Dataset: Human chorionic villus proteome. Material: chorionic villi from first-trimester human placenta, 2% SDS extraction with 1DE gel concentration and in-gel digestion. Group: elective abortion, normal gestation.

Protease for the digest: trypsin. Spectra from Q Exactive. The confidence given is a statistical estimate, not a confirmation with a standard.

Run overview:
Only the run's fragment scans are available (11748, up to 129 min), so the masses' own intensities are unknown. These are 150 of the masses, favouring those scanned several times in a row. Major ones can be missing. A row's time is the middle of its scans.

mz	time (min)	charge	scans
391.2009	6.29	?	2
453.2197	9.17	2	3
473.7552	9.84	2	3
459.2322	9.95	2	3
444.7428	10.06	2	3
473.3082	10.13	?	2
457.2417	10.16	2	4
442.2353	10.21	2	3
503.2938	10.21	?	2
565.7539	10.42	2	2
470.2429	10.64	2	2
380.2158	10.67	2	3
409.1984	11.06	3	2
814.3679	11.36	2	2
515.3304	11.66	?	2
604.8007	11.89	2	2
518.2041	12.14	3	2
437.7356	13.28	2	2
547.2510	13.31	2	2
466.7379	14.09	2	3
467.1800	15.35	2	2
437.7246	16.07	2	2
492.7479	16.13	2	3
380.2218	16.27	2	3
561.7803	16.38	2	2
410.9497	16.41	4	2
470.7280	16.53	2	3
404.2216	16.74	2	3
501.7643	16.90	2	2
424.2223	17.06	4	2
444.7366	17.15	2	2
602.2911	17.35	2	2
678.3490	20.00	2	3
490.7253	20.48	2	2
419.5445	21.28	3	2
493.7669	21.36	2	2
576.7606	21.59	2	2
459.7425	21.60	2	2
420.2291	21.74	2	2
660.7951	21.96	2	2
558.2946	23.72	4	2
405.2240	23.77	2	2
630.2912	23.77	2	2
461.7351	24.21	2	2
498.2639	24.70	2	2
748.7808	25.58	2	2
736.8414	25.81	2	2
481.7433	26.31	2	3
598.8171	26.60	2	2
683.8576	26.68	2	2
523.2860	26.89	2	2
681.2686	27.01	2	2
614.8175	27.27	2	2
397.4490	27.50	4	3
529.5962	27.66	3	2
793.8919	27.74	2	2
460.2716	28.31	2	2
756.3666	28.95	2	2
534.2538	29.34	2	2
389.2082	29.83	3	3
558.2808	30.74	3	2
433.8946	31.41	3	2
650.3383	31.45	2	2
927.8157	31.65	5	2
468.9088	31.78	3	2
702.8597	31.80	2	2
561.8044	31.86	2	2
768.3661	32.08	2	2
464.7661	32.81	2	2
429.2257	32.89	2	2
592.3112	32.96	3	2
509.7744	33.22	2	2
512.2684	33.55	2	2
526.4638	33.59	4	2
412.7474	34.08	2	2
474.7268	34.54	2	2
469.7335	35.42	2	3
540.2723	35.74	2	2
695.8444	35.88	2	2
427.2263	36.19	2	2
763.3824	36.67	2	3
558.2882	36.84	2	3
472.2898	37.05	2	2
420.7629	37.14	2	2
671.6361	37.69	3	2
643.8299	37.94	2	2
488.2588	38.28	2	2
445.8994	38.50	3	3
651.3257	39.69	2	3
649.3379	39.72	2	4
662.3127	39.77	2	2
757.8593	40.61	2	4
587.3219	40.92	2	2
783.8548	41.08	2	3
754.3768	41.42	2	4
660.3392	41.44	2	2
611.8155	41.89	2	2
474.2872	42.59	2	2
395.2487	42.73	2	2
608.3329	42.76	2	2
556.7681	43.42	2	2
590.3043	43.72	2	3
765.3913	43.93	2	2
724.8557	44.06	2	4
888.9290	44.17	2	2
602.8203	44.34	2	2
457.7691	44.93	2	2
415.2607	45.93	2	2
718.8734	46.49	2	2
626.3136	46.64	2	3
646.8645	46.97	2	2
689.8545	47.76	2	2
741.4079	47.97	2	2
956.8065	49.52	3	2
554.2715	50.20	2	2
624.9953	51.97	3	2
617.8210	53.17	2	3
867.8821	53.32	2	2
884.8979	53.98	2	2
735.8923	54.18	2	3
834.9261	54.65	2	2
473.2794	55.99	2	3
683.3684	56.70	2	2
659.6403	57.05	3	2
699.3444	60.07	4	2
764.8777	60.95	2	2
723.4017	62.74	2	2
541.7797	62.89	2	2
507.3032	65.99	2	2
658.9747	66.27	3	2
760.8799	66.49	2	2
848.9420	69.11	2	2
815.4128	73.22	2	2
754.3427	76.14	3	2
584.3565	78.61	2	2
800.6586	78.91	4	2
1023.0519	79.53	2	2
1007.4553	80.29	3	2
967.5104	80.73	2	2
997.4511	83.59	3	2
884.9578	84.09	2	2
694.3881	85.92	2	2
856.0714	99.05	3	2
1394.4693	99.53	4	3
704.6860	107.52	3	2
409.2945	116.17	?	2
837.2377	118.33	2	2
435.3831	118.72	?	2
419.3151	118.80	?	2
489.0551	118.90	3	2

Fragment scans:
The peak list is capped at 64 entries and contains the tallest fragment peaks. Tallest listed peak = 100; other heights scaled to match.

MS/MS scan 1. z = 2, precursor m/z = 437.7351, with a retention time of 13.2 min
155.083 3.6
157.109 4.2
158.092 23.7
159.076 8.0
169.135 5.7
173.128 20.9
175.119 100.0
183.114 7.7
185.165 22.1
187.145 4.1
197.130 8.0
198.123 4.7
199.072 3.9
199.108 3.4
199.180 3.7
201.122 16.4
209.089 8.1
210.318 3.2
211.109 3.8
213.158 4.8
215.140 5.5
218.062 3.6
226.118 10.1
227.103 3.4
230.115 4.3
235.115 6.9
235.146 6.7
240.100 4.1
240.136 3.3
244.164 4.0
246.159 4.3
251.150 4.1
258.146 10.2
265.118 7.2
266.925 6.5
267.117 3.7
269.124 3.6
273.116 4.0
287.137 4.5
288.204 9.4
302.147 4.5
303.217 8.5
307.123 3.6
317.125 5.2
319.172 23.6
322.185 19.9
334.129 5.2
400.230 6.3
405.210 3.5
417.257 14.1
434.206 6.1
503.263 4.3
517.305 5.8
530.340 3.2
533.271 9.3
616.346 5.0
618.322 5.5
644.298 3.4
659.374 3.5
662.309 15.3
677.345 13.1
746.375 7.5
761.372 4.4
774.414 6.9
Rank 1: LVEVDSGR (confidence 99%)
Protein: Lamin-B1 (LMNB1, P20700)
Peaks accounted for:
y_1-H2O: 157.109
y_1-NH3: 158.092
y_1: 175.119
a_2: 185.165
y_4-NH3++: 209.089
b_2: 213.158
y_3-NH3: 302.147
y_3: 319.172
y_4: 434.206
y_5: 533.271
y_6-H2O: 644.298
y_6: 662.309
y_7: 761.372

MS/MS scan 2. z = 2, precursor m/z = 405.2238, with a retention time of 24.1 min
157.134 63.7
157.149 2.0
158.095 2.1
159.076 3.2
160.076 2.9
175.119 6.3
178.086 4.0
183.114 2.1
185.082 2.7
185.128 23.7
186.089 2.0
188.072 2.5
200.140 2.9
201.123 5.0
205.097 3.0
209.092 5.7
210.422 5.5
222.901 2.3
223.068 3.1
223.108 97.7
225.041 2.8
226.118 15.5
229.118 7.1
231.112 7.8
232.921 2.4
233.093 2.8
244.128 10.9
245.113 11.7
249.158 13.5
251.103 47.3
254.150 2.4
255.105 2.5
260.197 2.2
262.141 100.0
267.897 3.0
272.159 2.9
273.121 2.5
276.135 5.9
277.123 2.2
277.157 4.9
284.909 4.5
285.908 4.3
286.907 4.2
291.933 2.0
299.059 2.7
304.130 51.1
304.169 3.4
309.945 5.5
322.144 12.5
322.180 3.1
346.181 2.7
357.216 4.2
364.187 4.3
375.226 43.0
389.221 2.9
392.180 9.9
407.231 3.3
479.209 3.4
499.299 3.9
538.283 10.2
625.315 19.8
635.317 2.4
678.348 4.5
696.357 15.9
Rank 1: LASYLDK (confidence 99%)
Protein: Keratin, type I cytoskeletal 19 (KRT19, P08727) (or a close relative)
Peaks accounted for:
a_2: 157.134
AS internal: 159.076
b_2: 185.128
LD-CO internal: 201.123
SY-CO internal: 223.108
LD internal: 229.118
SY-H2O internal: 233.093
y_2-H2O: 244.128
y_2-NH3: 245.113
SY internal: 251.103
b_3-H2O: 254.150
y_2: 262.141
b_3: 272.159
y_3-H2O: 357.216
SYL internal: 364.187
y_3: 375.226
YLD internal: 392.180
SYLD internal: 479.209
y_4: 538.283
y_5: 625.315
y_6-H2O: 678.348
y_6: 696.357

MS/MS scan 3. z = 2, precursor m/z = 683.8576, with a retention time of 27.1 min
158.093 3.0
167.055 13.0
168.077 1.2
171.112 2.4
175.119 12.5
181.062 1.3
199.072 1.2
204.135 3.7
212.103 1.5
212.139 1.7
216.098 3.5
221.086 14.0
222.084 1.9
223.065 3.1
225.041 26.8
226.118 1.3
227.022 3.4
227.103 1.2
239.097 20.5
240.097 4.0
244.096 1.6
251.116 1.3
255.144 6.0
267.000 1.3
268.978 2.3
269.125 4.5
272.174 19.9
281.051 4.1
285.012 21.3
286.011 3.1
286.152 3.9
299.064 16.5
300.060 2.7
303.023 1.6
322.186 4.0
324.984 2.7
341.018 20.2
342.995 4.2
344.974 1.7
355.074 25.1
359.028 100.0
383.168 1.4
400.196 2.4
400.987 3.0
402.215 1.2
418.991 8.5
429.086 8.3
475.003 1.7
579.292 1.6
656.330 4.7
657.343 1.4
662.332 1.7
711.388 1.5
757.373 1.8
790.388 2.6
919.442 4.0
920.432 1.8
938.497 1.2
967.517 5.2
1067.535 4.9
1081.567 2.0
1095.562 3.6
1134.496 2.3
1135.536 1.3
Rank 1: ERNPLTPASEPR (confidence 99%)
Protein: Steryl-sulfatase (STS, P08842)
Peaks accounted for:
y_1-NH3: 158.093
y_1: 175.119
y_2-NH3: 255.144
b_2-NH3: 269.125
y_2: 272.174
b_2: 286.152
b_3-NH3: 383.168
b_3: 400.196
y_6: 656.330
b_6: 711.388
y_7: 757.373
y_9: 967.517
y_10: 1081.567
b_10: 1095.562

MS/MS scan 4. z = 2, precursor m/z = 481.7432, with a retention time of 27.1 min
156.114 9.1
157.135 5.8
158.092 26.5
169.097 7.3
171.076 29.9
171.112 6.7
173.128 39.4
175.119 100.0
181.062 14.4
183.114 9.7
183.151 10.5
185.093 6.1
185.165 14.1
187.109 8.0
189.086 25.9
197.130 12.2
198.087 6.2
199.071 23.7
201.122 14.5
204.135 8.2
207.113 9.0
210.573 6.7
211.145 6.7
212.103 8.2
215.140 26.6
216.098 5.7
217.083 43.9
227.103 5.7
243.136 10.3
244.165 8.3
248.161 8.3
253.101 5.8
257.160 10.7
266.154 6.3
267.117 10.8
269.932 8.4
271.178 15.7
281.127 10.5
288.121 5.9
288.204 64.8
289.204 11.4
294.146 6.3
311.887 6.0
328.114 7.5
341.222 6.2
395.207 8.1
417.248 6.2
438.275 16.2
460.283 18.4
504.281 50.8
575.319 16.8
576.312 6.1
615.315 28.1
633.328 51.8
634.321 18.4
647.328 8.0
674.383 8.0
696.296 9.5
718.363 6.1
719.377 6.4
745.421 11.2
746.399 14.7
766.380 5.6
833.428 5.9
Rank 1: ESIESEIR (confidence 99%)
Protein: Transitional endoplasmic reticulum ATPase (VCP, P55072)
Peaks accounted for:
y_1-NH3: 158.092
y_1: 175.119
a_2: 189.086
b_2-H2O: 199.071
IE-CO internal: 215.140
b_2: 217.083
IE internal: 243.136
y_2-NH3: 271.178
y_2: 288.204
y_3: 417.248
y_4: 504.281
y_5-H2O: 615.315
y_5: 633.328
y_6: 746.399
y_7: 833.428

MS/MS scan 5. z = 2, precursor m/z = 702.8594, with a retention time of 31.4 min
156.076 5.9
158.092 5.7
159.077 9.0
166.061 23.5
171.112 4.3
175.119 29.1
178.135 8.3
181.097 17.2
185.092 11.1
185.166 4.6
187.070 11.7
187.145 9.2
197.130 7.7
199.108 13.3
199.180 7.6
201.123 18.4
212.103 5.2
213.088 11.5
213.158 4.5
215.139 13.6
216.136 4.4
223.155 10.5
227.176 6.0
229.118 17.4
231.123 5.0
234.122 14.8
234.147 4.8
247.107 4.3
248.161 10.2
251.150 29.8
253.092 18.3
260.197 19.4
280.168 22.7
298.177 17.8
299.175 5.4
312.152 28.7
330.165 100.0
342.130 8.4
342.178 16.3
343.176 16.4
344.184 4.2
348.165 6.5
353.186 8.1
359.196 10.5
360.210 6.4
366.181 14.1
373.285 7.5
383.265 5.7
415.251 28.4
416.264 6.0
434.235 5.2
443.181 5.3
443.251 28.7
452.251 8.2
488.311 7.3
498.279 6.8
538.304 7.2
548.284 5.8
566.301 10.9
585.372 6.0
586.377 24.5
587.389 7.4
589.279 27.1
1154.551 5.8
Rank 1: IHDLSLHPDETK (confidence 90%)
Protein: Aromatase (CYP19A1, P11511)
Peaks accounted for:
a_2: 223.155
y_2: 248.161
b_2: 251.150
b_3-H2O: 348.165
y_3-H2O: 359.196
b_3: 366.181
b_5-H2O: 548.284
b_5: 566.301
y_5: 589.279
y_10: 1154.551

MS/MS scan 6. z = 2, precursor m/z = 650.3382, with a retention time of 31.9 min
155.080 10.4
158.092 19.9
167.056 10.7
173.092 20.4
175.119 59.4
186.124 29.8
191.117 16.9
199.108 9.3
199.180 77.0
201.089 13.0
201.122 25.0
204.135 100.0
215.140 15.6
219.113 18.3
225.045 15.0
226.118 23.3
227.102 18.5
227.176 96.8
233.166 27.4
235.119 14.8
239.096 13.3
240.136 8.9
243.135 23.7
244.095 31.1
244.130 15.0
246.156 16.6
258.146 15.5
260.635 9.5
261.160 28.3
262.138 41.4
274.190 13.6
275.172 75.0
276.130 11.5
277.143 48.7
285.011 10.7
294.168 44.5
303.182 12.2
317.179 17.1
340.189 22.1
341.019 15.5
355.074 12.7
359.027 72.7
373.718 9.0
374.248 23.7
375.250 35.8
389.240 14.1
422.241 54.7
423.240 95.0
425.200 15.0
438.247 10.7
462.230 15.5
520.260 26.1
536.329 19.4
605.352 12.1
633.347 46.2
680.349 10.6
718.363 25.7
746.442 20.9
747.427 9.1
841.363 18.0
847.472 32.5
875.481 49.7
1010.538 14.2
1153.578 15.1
Rank 1: HRPELIEYDK (confidence 99%)
Protein: Alpha-actinin-4 (ACTN4, O43707)
Peaks accounted for:
y_2-H2O: 244.130
y_2: 262.138
b_2-NH3: 277.143
b_2: 294.168
b_5++: 317.179
PEL internal: 340.189
b_6++: 373.718
y_3: 425.200
b_7++: 438.247
b_4: 520.260
a_5: 605.352
b_5: 633.347
b_6: 746.442
b_7: 875.481
b_9: 1153.578

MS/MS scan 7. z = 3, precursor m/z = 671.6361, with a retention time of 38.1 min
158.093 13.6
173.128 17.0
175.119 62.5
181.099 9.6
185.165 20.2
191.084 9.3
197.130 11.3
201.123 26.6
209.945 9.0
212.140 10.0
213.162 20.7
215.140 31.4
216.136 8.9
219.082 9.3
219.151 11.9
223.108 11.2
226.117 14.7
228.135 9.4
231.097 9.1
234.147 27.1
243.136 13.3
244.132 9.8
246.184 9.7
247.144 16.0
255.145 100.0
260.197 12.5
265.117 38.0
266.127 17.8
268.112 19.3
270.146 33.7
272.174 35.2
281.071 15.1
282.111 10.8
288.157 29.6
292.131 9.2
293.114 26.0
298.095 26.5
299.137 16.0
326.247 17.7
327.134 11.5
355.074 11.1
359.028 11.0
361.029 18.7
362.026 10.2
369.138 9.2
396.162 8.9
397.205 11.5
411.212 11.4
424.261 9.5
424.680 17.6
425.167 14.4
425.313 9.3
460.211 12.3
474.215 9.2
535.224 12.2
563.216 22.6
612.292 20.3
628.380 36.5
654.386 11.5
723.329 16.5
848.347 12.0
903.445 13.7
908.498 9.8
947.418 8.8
Rank 1: C[Carbamidomethyl]HAGHLN[Deamidated]GVYYQGGTYSK (confidence 95%)
Protein: Fibrinogen gamma chain (FGG, P02679)
Peaks accounted for:
y_2-H2O: 216.136
y_2: 234.147
b_5++: 282.111
b_2: 298.095
b_3: 369.138
b_7++: 396.162
y_3: 397.205
b_8++: 424.680
b_9++: 474.215
a_5: 535.224
b_5: 563.216
y_6: 612.292
y_7-NH3: 723.329
b_8: 848.347
b_9: 947.418

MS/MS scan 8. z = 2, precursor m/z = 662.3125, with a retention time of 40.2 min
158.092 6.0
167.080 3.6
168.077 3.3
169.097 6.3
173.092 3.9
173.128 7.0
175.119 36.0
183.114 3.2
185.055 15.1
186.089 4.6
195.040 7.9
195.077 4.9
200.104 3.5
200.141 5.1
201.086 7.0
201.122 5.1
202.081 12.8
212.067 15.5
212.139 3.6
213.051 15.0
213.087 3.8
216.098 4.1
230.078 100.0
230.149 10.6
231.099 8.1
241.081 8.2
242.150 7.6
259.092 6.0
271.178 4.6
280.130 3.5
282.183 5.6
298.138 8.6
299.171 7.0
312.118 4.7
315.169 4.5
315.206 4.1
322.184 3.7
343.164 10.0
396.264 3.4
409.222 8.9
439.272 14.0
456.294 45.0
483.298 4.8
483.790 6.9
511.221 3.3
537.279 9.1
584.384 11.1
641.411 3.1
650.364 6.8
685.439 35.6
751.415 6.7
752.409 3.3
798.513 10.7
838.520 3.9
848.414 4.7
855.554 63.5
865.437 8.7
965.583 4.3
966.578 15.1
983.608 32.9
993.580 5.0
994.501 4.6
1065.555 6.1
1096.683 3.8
Rank 1: EEAENTLQSFR (confidence 99%)
Protein: Vimentin (VIM, P08670)
Peaks accounted for:
y_1-NH3: 158.092
y_1: 175.119
a_2: 231.099
b_2-H2O: 241.081
b_2: 259.092
b_3-H2O: 312.118
y_2: 322.184
y_3: 409.222
y_4: 537.279
y_5: 650.364
y_6: 751.415
y_7-NH3: 848.414
y_7: 865.437
y_8: 994.501

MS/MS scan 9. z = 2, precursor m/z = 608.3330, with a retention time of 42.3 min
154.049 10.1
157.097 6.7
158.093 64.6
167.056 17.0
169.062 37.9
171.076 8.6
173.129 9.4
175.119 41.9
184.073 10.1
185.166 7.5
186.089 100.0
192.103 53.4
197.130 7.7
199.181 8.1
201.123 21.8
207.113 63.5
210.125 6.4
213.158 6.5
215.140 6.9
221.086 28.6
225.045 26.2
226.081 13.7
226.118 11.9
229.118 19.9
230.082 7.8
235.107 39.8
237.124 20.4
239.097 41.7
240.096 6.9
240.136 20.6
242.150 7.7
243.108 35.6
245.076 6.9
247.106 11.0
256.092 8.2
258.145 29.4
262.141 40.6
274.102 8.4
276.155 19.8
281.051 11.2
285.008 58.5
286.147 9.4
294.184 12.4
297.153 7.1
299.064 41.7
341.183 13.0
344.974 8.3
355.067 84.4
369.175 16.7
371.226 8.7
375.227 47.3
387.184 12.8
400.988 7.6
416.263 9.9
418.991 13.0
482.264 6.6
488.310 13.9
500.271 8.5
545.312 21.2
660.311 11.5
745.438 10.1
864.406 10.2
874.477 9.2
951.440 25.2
Rank 1: NAGVEGSLIVEK (confidence 99%)
Protein: 60 kDa heat shock protein, mitochondrial (HSPD1, P10809)
Peaks accounted for:
a_2: 158.093
b_2-NH3: 169.062
b_2: 186.089
b_3-NH3: 226.081
b_3: 243.108
EGS-H2O internal: 256.092
y_2-H2O: 258.145
EGS internal: 274.102
y_2: 276.155
GSLI internal: 371.226
y_3: 375.227
EGSL internal: 387.184
y_4: 488.310
y_7: 745.438
y_8: 874.477

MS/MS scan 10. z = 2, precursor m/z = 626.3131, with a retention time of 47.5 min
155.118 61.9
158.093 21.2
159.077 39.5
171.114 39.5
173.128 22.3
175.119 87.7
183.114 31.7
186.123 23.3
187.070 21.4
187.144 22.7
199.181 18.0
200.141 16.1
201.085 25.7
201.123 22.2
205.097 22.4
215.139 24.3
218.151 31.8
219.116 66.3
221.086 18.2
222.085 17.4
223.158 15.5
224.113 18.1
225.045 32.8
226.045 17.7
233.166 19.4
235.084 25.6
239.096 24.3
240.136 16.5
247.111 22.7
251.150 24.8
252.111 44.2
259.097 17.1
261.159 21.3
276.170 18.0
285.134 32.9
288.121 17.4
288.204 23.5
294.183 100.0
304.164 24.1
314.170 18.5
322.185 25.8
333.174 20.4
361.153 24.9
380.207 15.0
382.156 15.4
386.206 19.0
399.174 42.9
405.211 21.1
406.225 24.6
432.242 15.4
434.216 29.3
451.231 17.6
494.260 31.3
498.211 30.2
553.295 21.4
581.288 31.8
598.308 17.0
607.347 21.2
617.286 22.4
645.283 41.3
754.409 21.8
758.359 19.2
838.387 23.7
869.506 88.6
Rank 1: M[Oxidation]VNHFIAEFK (confidence 99%)
Protein: Heat shock cognate 71 kDa protein (HSPA8, P11142)
Peaks accounted for:
b_2-CH4SO: 183.114
a_2: 219.116
b_2: 247.111
y_2-H2O: 276.170
y_2: 294.183
IAE internal: 314.170
b_3: 361.153
NHF internal: 399.174
y_3-H2O: 405.211
b_4-CH4SO: 434.216
y_4: 494.260
b_4: 498.211
y_5: 607.347
a_5: 617.286
b_5: 645.283
y_6: 754.409
b_6: 758.359

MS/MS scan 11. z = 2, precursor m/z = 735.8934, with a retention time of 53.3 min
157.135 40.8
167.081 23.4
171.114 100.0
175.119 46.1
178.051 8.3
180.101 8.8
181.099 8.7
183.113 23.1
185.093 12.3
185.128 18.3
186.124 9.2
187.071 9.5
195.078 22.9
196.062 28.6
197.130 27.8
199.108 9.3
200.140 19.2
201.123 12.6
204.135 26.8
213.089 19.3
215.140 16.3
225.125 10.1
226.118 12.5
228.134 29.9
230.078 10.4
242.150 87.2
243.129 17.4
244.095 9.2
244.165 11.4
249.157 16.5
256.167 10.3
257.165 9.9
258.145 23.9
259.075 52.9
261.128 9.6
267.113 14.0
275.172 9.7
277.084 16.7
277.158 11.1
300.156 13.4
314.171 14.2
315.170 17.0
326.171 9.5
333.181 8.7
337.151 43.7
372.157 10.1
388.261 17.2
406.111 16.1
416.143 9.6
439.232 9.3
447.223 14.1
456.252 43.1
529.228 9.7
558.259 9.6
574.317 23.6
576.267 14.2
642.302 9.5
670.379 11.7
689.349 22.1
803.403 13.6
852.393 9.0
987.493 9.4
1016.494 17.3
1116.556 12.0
Rank 1: VAAIEALNDGELQK (confidence 99%)
Protein: Putative protein FAM10A4 (ST13P4, Q8IZP2) (or a close relative)
Peaks accounted for:
b_2: 171.114
b_3: 242.150
AAI internal: 256.167
y_2-NH3: 258.145
y_2: 275.172
GEL internal: 300.156
AIE internal: 314.171
y_3: 388.261
NDGE internal: 416.143
y_5: 574.317
y_6: 689.349
y_7: 803.403
y_9: 987.493
y_10: 1116.556

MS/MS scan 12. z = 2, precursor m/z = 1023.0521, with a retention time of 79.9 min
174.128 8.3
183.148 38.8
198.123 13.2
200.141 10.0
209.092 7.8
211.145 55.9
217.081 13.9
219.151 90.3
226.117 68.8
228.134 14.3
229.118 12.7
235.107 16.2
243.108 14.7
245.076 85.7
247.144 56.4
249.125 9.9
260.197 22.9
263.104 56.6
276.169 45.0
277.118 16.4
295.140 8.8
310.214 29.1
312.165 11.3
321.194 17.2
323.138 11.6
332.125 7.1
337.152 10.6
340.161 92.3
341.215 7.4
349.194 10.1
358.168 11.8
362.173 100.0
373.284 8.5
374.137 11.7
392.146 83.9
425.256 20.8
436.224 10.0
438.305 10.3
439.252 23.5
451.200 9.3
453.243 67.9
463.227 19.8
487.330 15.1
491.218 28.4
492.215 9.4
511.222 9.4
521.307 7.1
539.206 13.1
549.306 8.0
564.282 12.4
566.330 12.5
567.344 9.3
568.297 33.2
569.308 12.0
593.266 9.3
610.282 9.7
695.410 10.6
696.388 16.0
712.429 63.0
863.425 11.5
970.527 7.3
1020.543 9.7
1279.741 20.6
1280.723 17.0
Rank 1: VFDEFKPLVEEPQNLIK (confidence 99%)
Protein: Albumin (ALB, P02768)
Peaks accounted for:
a_2: 219.151
b_2: 247.144
y_2: 260.197
PLV internal: 310.214
PQN internal: 340.161
b_3: 362.173
y_3: 373.284
FDE-H2O internal: 374.137
FDE internal: 392.146
y_4: 487.330
b_4: 491.218
PQNLI internal: 566.330
y_6-NH3: 695.410
y_6: 712.429
b_7: 863.425
y_8: 970.527
y_11: 1279.741

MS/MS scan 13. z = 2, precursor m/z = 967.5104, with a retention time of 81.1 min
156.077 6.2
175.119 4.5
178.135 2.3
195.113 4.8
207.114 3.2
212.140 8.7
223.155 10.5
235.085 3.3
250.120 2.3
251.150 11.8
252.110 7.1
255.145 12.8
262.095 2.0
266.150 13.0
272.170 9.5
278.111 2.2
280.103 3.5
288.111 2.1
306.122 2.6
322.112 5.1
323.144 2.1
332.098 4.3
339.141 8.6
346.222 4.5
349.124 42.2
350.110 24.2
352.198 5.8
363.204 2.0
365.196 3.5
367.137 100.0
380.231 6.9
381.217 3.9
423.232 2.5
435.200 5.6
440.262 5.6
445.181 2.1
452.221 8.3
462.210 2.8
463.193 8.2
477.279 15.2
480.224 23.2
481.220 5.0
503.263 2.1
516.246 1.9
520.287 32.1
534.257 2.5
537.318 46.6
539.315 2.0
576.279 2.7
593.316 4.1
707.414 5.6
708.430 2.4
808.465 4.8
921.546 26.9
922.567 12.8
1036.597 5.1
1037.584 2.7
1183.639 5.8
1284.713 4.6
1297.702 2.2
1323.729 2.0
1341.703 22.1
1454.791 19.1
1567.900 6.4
Rank 1: DNHLLGTFDLTGIPPAPR (confidence 99%)
Protein: Endoplasmic reticulum chaperone BiP (HSPA5, P11021)
Peaks accounted for:
y_1: 175.119
PP internal: 195.113
HL-CO internal: 223.155
HL internal: 251.150
NH internal: 252.110
y_2-NH3: 255.145
PPA internal: 266.150
y_2: 272.170
a_3: 339.141
b_3-H2O: 349.124
b_3-NH3: 350.110
PPAP internal: 363.204
NHL internal: 365.196
b_3: 367.137
y_4-NH3: 423.232
y_4: 440.262
b_4-H2O: 462.210
b_4-NH3: 463.193
b_4: 480.224
y_5-NH3: 520.287
y_5: 537.318
b_5-NH3: 576.279
y_7: 707.414
y_8: 808.465
y_9: 921.546
y_10: 1036.597
y_11: 1183.639
y_12: 1284.713
y_13-H2O: 1323.729
y_13: 1341.703
y_14: 1454.791
y_15: 1567.900

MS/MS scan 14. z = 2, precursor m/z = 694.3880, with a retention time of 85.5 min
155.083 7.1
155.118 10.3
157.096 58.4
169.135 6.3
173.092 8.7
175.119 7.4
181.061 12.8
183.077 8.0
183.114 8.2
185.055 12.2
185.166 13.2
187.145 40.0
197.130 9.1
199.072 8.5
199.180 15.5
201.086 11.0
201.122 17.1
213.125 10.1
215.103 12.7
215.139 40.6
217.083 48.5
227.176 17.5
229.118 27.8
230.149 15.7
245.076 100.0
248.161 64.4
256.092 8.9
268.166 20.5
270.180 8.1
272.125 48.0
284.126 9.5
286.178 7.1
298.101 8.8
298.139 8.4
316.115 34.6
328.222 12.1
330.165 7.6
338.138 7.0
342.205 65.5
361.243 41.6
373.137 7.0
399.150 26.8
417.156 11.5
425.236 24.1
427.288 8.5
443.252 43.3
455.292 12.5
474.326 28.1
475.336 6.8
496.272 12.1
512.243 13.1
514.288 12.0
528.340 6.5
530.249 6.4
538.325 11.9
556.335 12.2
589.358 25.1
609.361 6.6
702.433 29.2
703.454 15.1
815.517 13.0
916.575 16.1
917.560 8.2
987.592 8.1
Rank 1: GVDEATIIDILTK (confidence 99%)
Protein: Annexin A1 (ANXA1, P04083)
Peaks accounted for:
b_2: 157.096
y_2-H2O: 230.149
y_2: 248.161
b_3: 272.125
DEA-H2O internal: 298.101
DEA internal: 316.115
TII internal: 328.222
y_3: 361.243
DEAT internal: 417.156
TIID internal: 443.252
y_4: 474.326
y_5: 589.358
y_6: 702.433
y_7: 815.517
y_8: 916.575
y_9: 987.592

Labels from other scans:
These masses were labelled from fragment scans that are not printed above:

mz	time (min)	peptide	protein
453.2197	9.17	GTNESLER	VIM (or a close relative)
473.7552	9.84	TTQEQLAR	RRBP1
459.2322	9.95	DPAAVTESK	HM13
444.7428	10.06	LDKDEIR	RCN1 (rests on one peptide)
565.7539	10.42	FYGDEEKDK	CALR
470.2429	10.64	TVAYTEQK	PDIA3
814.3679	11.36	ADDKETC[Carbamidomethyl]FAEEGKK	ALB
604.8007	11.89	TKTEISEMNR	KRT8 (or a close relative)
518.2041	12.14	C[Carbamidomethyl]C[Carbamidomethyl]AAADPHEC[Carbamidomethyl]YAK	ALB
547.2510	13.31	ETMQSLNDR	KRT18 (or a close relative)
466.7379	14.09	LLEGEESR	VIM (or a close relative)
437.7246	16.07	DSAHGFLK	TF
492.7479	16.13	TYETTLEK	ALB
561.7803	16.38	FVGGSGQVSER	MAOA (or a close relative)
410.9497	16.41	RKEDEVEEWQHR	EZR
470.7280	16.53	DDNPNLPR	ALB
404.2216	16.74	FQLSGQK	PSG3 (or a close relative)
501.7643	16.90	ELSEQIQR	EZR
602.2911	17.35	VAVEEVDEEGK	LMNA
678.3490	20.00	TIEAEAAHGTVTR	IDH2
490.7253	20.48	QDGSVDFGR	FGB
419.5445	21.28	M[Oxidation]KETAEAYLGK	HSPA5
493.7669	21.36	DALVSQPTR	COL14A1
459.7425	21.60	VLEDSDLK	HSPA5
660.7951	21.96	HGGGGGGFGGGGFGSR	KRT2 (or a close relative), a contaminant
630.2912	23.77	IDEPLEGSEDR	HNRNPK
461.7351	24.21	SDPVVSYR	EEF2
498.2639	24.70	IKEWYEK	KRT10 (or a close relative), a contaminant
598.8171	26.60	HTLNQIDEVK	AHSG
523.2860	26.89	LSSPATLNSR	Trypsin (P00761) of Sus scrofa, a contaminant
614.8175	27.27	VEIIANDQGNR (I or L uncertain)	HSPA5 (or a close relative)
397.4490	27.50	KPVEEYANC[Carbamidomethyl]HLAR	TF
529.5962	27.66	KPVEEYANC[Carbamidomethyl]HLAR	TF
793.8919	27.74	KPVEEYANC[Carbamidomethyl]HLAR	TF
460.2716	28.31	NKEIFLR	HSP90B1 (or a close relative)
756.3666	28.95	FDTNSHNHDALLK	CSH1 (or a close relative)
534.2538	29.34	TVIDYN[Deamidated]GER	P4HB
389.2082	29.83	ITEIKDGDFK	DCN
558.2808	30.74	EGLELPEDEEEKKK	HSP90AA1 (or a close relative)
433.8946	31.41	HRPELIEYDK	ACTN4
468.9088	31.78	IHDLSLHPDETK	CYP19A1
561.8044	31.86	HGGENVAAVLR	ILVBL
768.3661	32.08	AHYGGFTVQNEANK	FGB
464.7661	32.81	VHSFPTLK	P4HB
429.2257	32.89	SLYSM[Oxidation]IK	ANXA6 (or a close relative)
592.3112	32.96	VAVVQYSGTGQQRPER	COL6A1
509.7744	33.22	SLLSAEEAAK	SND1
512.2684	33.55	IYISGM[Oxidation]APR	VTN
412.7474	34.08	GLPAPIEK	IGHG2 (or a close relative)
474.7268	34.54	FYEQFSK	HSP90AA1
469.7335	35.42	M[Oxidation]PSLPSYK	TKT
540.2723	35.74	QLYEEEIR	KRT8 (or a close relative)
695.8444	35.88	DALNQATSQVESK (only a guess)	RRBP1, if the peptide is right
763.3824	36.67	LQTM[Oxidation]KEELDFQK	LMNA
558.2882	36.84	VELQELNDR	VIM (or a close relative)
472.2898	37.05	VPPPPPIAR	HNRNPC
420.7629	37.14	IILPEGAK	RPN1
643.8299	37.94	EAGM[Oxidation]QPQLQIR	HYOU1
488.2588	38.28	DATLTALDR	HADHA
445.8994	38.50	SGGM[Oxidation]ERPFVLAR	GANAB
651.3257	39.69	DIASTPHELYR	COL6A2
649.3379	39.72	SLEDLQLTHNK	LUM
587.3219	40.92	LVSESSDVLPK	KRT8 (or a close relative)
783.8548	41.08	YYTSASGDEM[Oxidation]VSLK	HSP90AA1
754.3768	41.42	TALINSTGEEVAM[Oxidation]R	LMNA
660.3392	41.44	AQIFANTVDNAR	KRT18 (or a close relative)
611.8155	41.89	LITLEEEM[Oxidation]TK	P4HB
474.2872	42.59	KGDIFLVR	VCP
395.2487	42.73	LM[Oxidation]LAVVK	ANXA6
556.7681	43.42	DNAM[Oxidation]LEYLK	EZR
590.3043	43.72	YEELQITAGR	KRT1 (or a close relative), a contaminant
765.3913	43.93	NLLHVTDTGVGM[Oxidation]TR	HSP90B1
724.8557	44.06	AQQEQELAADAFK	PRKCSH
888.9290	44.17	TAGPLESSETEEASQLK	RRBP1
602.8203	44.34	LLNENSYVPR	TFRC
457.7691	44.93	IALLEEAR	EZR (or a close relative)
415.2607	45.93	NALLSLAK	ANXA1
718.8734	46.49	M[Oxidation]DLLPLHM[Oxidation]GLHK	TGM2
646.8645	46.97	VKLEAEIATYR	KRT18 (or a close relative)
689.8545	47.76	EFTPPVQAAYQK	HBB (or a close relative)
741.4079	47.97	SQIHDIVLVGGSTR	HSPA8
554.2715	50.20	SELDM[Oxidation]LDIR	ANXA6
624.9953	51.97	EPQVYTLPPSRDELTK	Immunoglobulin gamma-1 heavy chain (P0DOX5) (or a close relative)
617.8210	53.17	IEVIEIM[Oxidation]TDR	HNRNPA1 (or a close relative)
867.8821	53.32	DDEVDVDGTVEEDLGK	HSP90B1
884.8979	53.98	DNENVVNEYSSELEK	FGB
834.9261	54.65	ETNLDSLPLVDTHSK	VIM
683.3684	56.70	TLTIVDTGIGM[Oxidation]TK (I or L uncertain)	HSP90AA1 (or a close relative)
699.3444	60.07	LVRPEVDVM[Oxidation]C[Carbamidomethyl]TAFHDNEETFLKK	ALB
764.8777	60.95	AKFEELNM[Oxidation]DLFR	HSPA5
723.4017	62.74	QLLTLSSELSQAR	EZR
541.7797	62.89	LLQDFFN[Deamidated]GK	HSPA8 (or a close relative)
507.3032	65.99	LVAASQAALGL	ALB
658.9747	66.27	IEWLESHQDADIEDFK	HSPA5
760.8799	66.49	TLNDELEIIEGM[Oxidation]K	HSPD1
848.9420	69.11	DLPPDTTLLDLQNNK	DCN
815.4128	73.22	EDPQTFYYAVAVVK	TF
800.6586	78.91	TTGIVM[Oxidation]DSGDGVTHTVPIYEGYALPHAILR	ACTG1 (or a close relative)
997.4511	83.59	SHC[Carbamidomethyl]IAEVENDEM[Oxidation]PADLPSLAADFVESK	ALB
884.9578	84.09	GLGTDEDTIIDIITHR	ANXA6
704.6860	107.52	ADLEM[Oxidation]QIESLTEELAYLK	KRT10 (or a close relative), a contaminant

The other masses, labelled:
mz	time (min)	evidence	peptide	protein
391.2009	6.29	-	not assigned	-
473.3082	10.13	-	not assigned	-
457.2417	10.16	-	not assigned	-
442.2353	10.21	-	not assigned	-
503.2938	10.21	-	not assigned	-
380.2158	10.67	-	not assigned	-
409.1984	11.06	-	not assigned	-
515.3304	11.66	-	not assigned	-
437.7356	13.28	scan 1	LVEVDSGR	LMNB1
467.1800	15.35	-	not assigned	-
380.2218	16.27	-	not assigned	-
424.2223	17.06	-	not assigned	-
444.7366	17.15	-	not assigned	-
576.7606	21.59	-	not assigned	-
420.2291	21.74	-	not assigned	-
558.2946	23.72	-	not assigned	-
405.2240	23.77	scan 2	LASYLDK	KRT19 (or a close relative)
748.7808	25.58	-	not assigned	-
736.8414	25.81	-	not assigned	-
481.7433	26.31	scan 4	ESIESEIR	VCP
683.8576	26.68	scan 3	ERNPLTPASEPR	STS
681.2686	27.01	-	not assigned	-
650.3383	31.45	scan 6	HRPELIEYDK	ACTN4
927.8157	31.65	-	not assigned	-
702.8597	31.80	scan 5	IHDLSLHPDETK	CYP19A1
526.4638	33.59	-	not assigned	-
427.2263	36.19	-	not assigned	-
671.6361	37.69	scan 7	C[Carbamidomethyl]HAGHLN[Deamidated]GVYYQGGTYSK	FGG
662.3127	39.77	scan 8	EEAENTLQSFR	VIM
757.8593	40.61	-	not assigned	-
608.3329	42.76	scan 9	NAGVEGSLIVEK	HSPD1
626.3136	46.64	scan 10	M[Oxidation]VNHFIAEFK	HSPA8
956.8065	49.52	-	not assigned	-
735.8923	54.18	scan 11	VAAIEALNDGELQK	ST13P4 (or a close relative)
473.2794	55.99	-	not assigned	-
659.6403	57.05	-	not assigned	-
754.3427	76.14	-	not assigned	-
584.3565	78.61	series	likely an ethoxylated polymer, one of a series 44.026 Da apart in neutral mass	-
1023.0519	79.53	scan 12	VFDEFKPLVEEPQNLIK	ALB
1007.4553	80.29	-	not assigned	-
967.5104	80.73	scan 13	DNHLLGTFDLTGIPPAPR	HSPA5
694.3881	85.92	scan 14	GVDEATIIDILTK	ANXA1
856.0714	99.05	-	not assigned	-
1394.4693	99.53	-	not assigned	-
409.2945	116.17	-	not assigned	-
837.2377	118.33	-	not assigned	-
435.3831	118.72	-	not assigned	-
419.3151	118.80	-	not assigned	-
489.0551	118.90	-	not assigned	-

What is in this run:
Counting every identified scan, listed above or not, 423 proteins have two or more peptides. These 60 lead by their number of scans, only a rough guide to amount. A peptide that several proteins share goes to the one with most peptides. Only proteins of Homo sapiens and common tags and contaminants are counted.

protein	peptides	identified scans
Albumin (ALB, P02768)	62	352
Endoplasmic reticulum chaperone BiP (HSPA5, P11021)	42	129
Endoplasmin (HSP90B1, P14625)	46	119
Keratin, type II cytoskeletal 8 (KRT8, P05787)	29	116
Keratin, type I cytoskeletal 18 (KRT18, P05783)	33	100
Prelamin-A/C (LMNA, P02545)	40	92
Alpha-actinin-4 (ACTN4, O43707)	47	91
Serotransferrin (TF, P02787)	40	82
Collagen alpha-3(VI) chain (COL6A3, P12111)	69	78
Annexin A6 (ANXA6, P08133)	42	78
Protein disulfide-isomerase (P4HB, P07237)	31	78
Myosin-9 (MYH9, P35579)	62	76
Keratin, type II cytoskeletal 1 (KRT1, P04264), a common contaminant	35	76
Protein-glutamine gamma-glutamyltransferase 2 (TGM2, P21980)	33	76
Fibrinogen beta chain (FGB, P02675)	30	75
Protein disulfide-isomerase A3 (PDIA3, P30101)	35	74
Heat shock protein HSP 90-alpha (HSP90AA1, P07900)	36	73
Keratin, type I cytoskeletal 19 (KRT19, P08727)	29	68
Vimentin (VIM, P08670)	32	64
Neutral alpha-glucosidase AB (GANAB, Q14697)	37	63
Actin, cytoplasmic 2 (ACTG1, P63261)	18	63
Heat shock cognate 71 kDa protein (HSPA8, P11142)	27	59
Ezrin (EZR, P15311)	35	58
Clathrin heavy chain 1 (CLTC, Q00610)	46	55
Collagen alpha-1(VI) chain (COL6A1, P12109)	31	55
Transitional endoplasmic reticulum ATPase (VCP, P55072)	36	54
Fibrinogen gamma chain (FGG, P02679)	25	51
Ribosome-binding protein 1 (RRBP1, Q9P2E9)	39	50
Keratin, type I cytoskeletal 10 (KRT10, P13645), a common contaminant	28	50
Dolichyl-diphosphooligosaccharide--protein glycosyltransferase subunit 1 (RPN1, P04843)	31	42
Annexin A1 (ANXA1, P04083)	24	42
Calnexin (CANX, P27824)	22	42
Transferrin receptor protein 1 (TFRC, P02786)	28	41
Filamin-A (FLNA, P21333)	36	40
Elongation factor 2 (EEF2, P13639)	29	40
Ras GTPase-activating-like protein IQGAP1 (IQGAP1, P46940)	37	39
Protein disulfide-isomerase A4 (PDIA4, P13667)	27	39
Keratin, type II cytoskeletal 2 epidermal (KRT2, P35908), a common contaminant	24	39
Vinculin (VCL, P18206)	36	37
Hypoxia up-regulated protein 1 (HYOU1, Q9Y4L1)	29	37
Immunoglobulin gamma-1 heavy chain (P0DOX5)	14	33
Staphylococcal nuclease domain-containing protein 1 (SND1, Q7KZF4)	28	32
Collagen alpha-1(XIV) chain (COL14A1, Q05707)	26	32
Fibrinogen alpha chain (FGA, P02671)	19	32
Cytoskeleton-associated protein 4 (CKAP4, Q07065)	22	31
Coagulation factor XIII A chain (F13A1, P00488)	22	31
Keratin, type II cytoskeletal 7 (KRT7, P08729)	21	31
Tubulin beta chain (TUBB, P07437)	17	31
2-oxoglutarate dehydrogenase complex component E1 (OGDH, Q02218)	26	30
Aromatase (CYP19A1, P11511)	22	30
Calreticulin (CALR, P27797)	13	30
Alpha-actinin-1 (ACTN1, P12814)	19	29
60 kDa heat shock protein, mitochondrial (HSPD1, P10809)	18	29
Very long-chain specific acyl-CoA dehydrogenase, mitochondrial (ACADVL, P49748)	22	28
Gelsolin (GSN, P06396)	21	28
Mannosyl-oligosaccharide glucosidase (MOGS, Q13724)	21	28
Annexin A2 (ANXA2, P07355)	20	28
Collagen alpha-2(VI) chain (COL6A2, P12110)	19	28
Amine oxidase [flavin-containing] A (MAOA, P21397)	18	28
Myosin-10 (MYH10, P35580)	25	27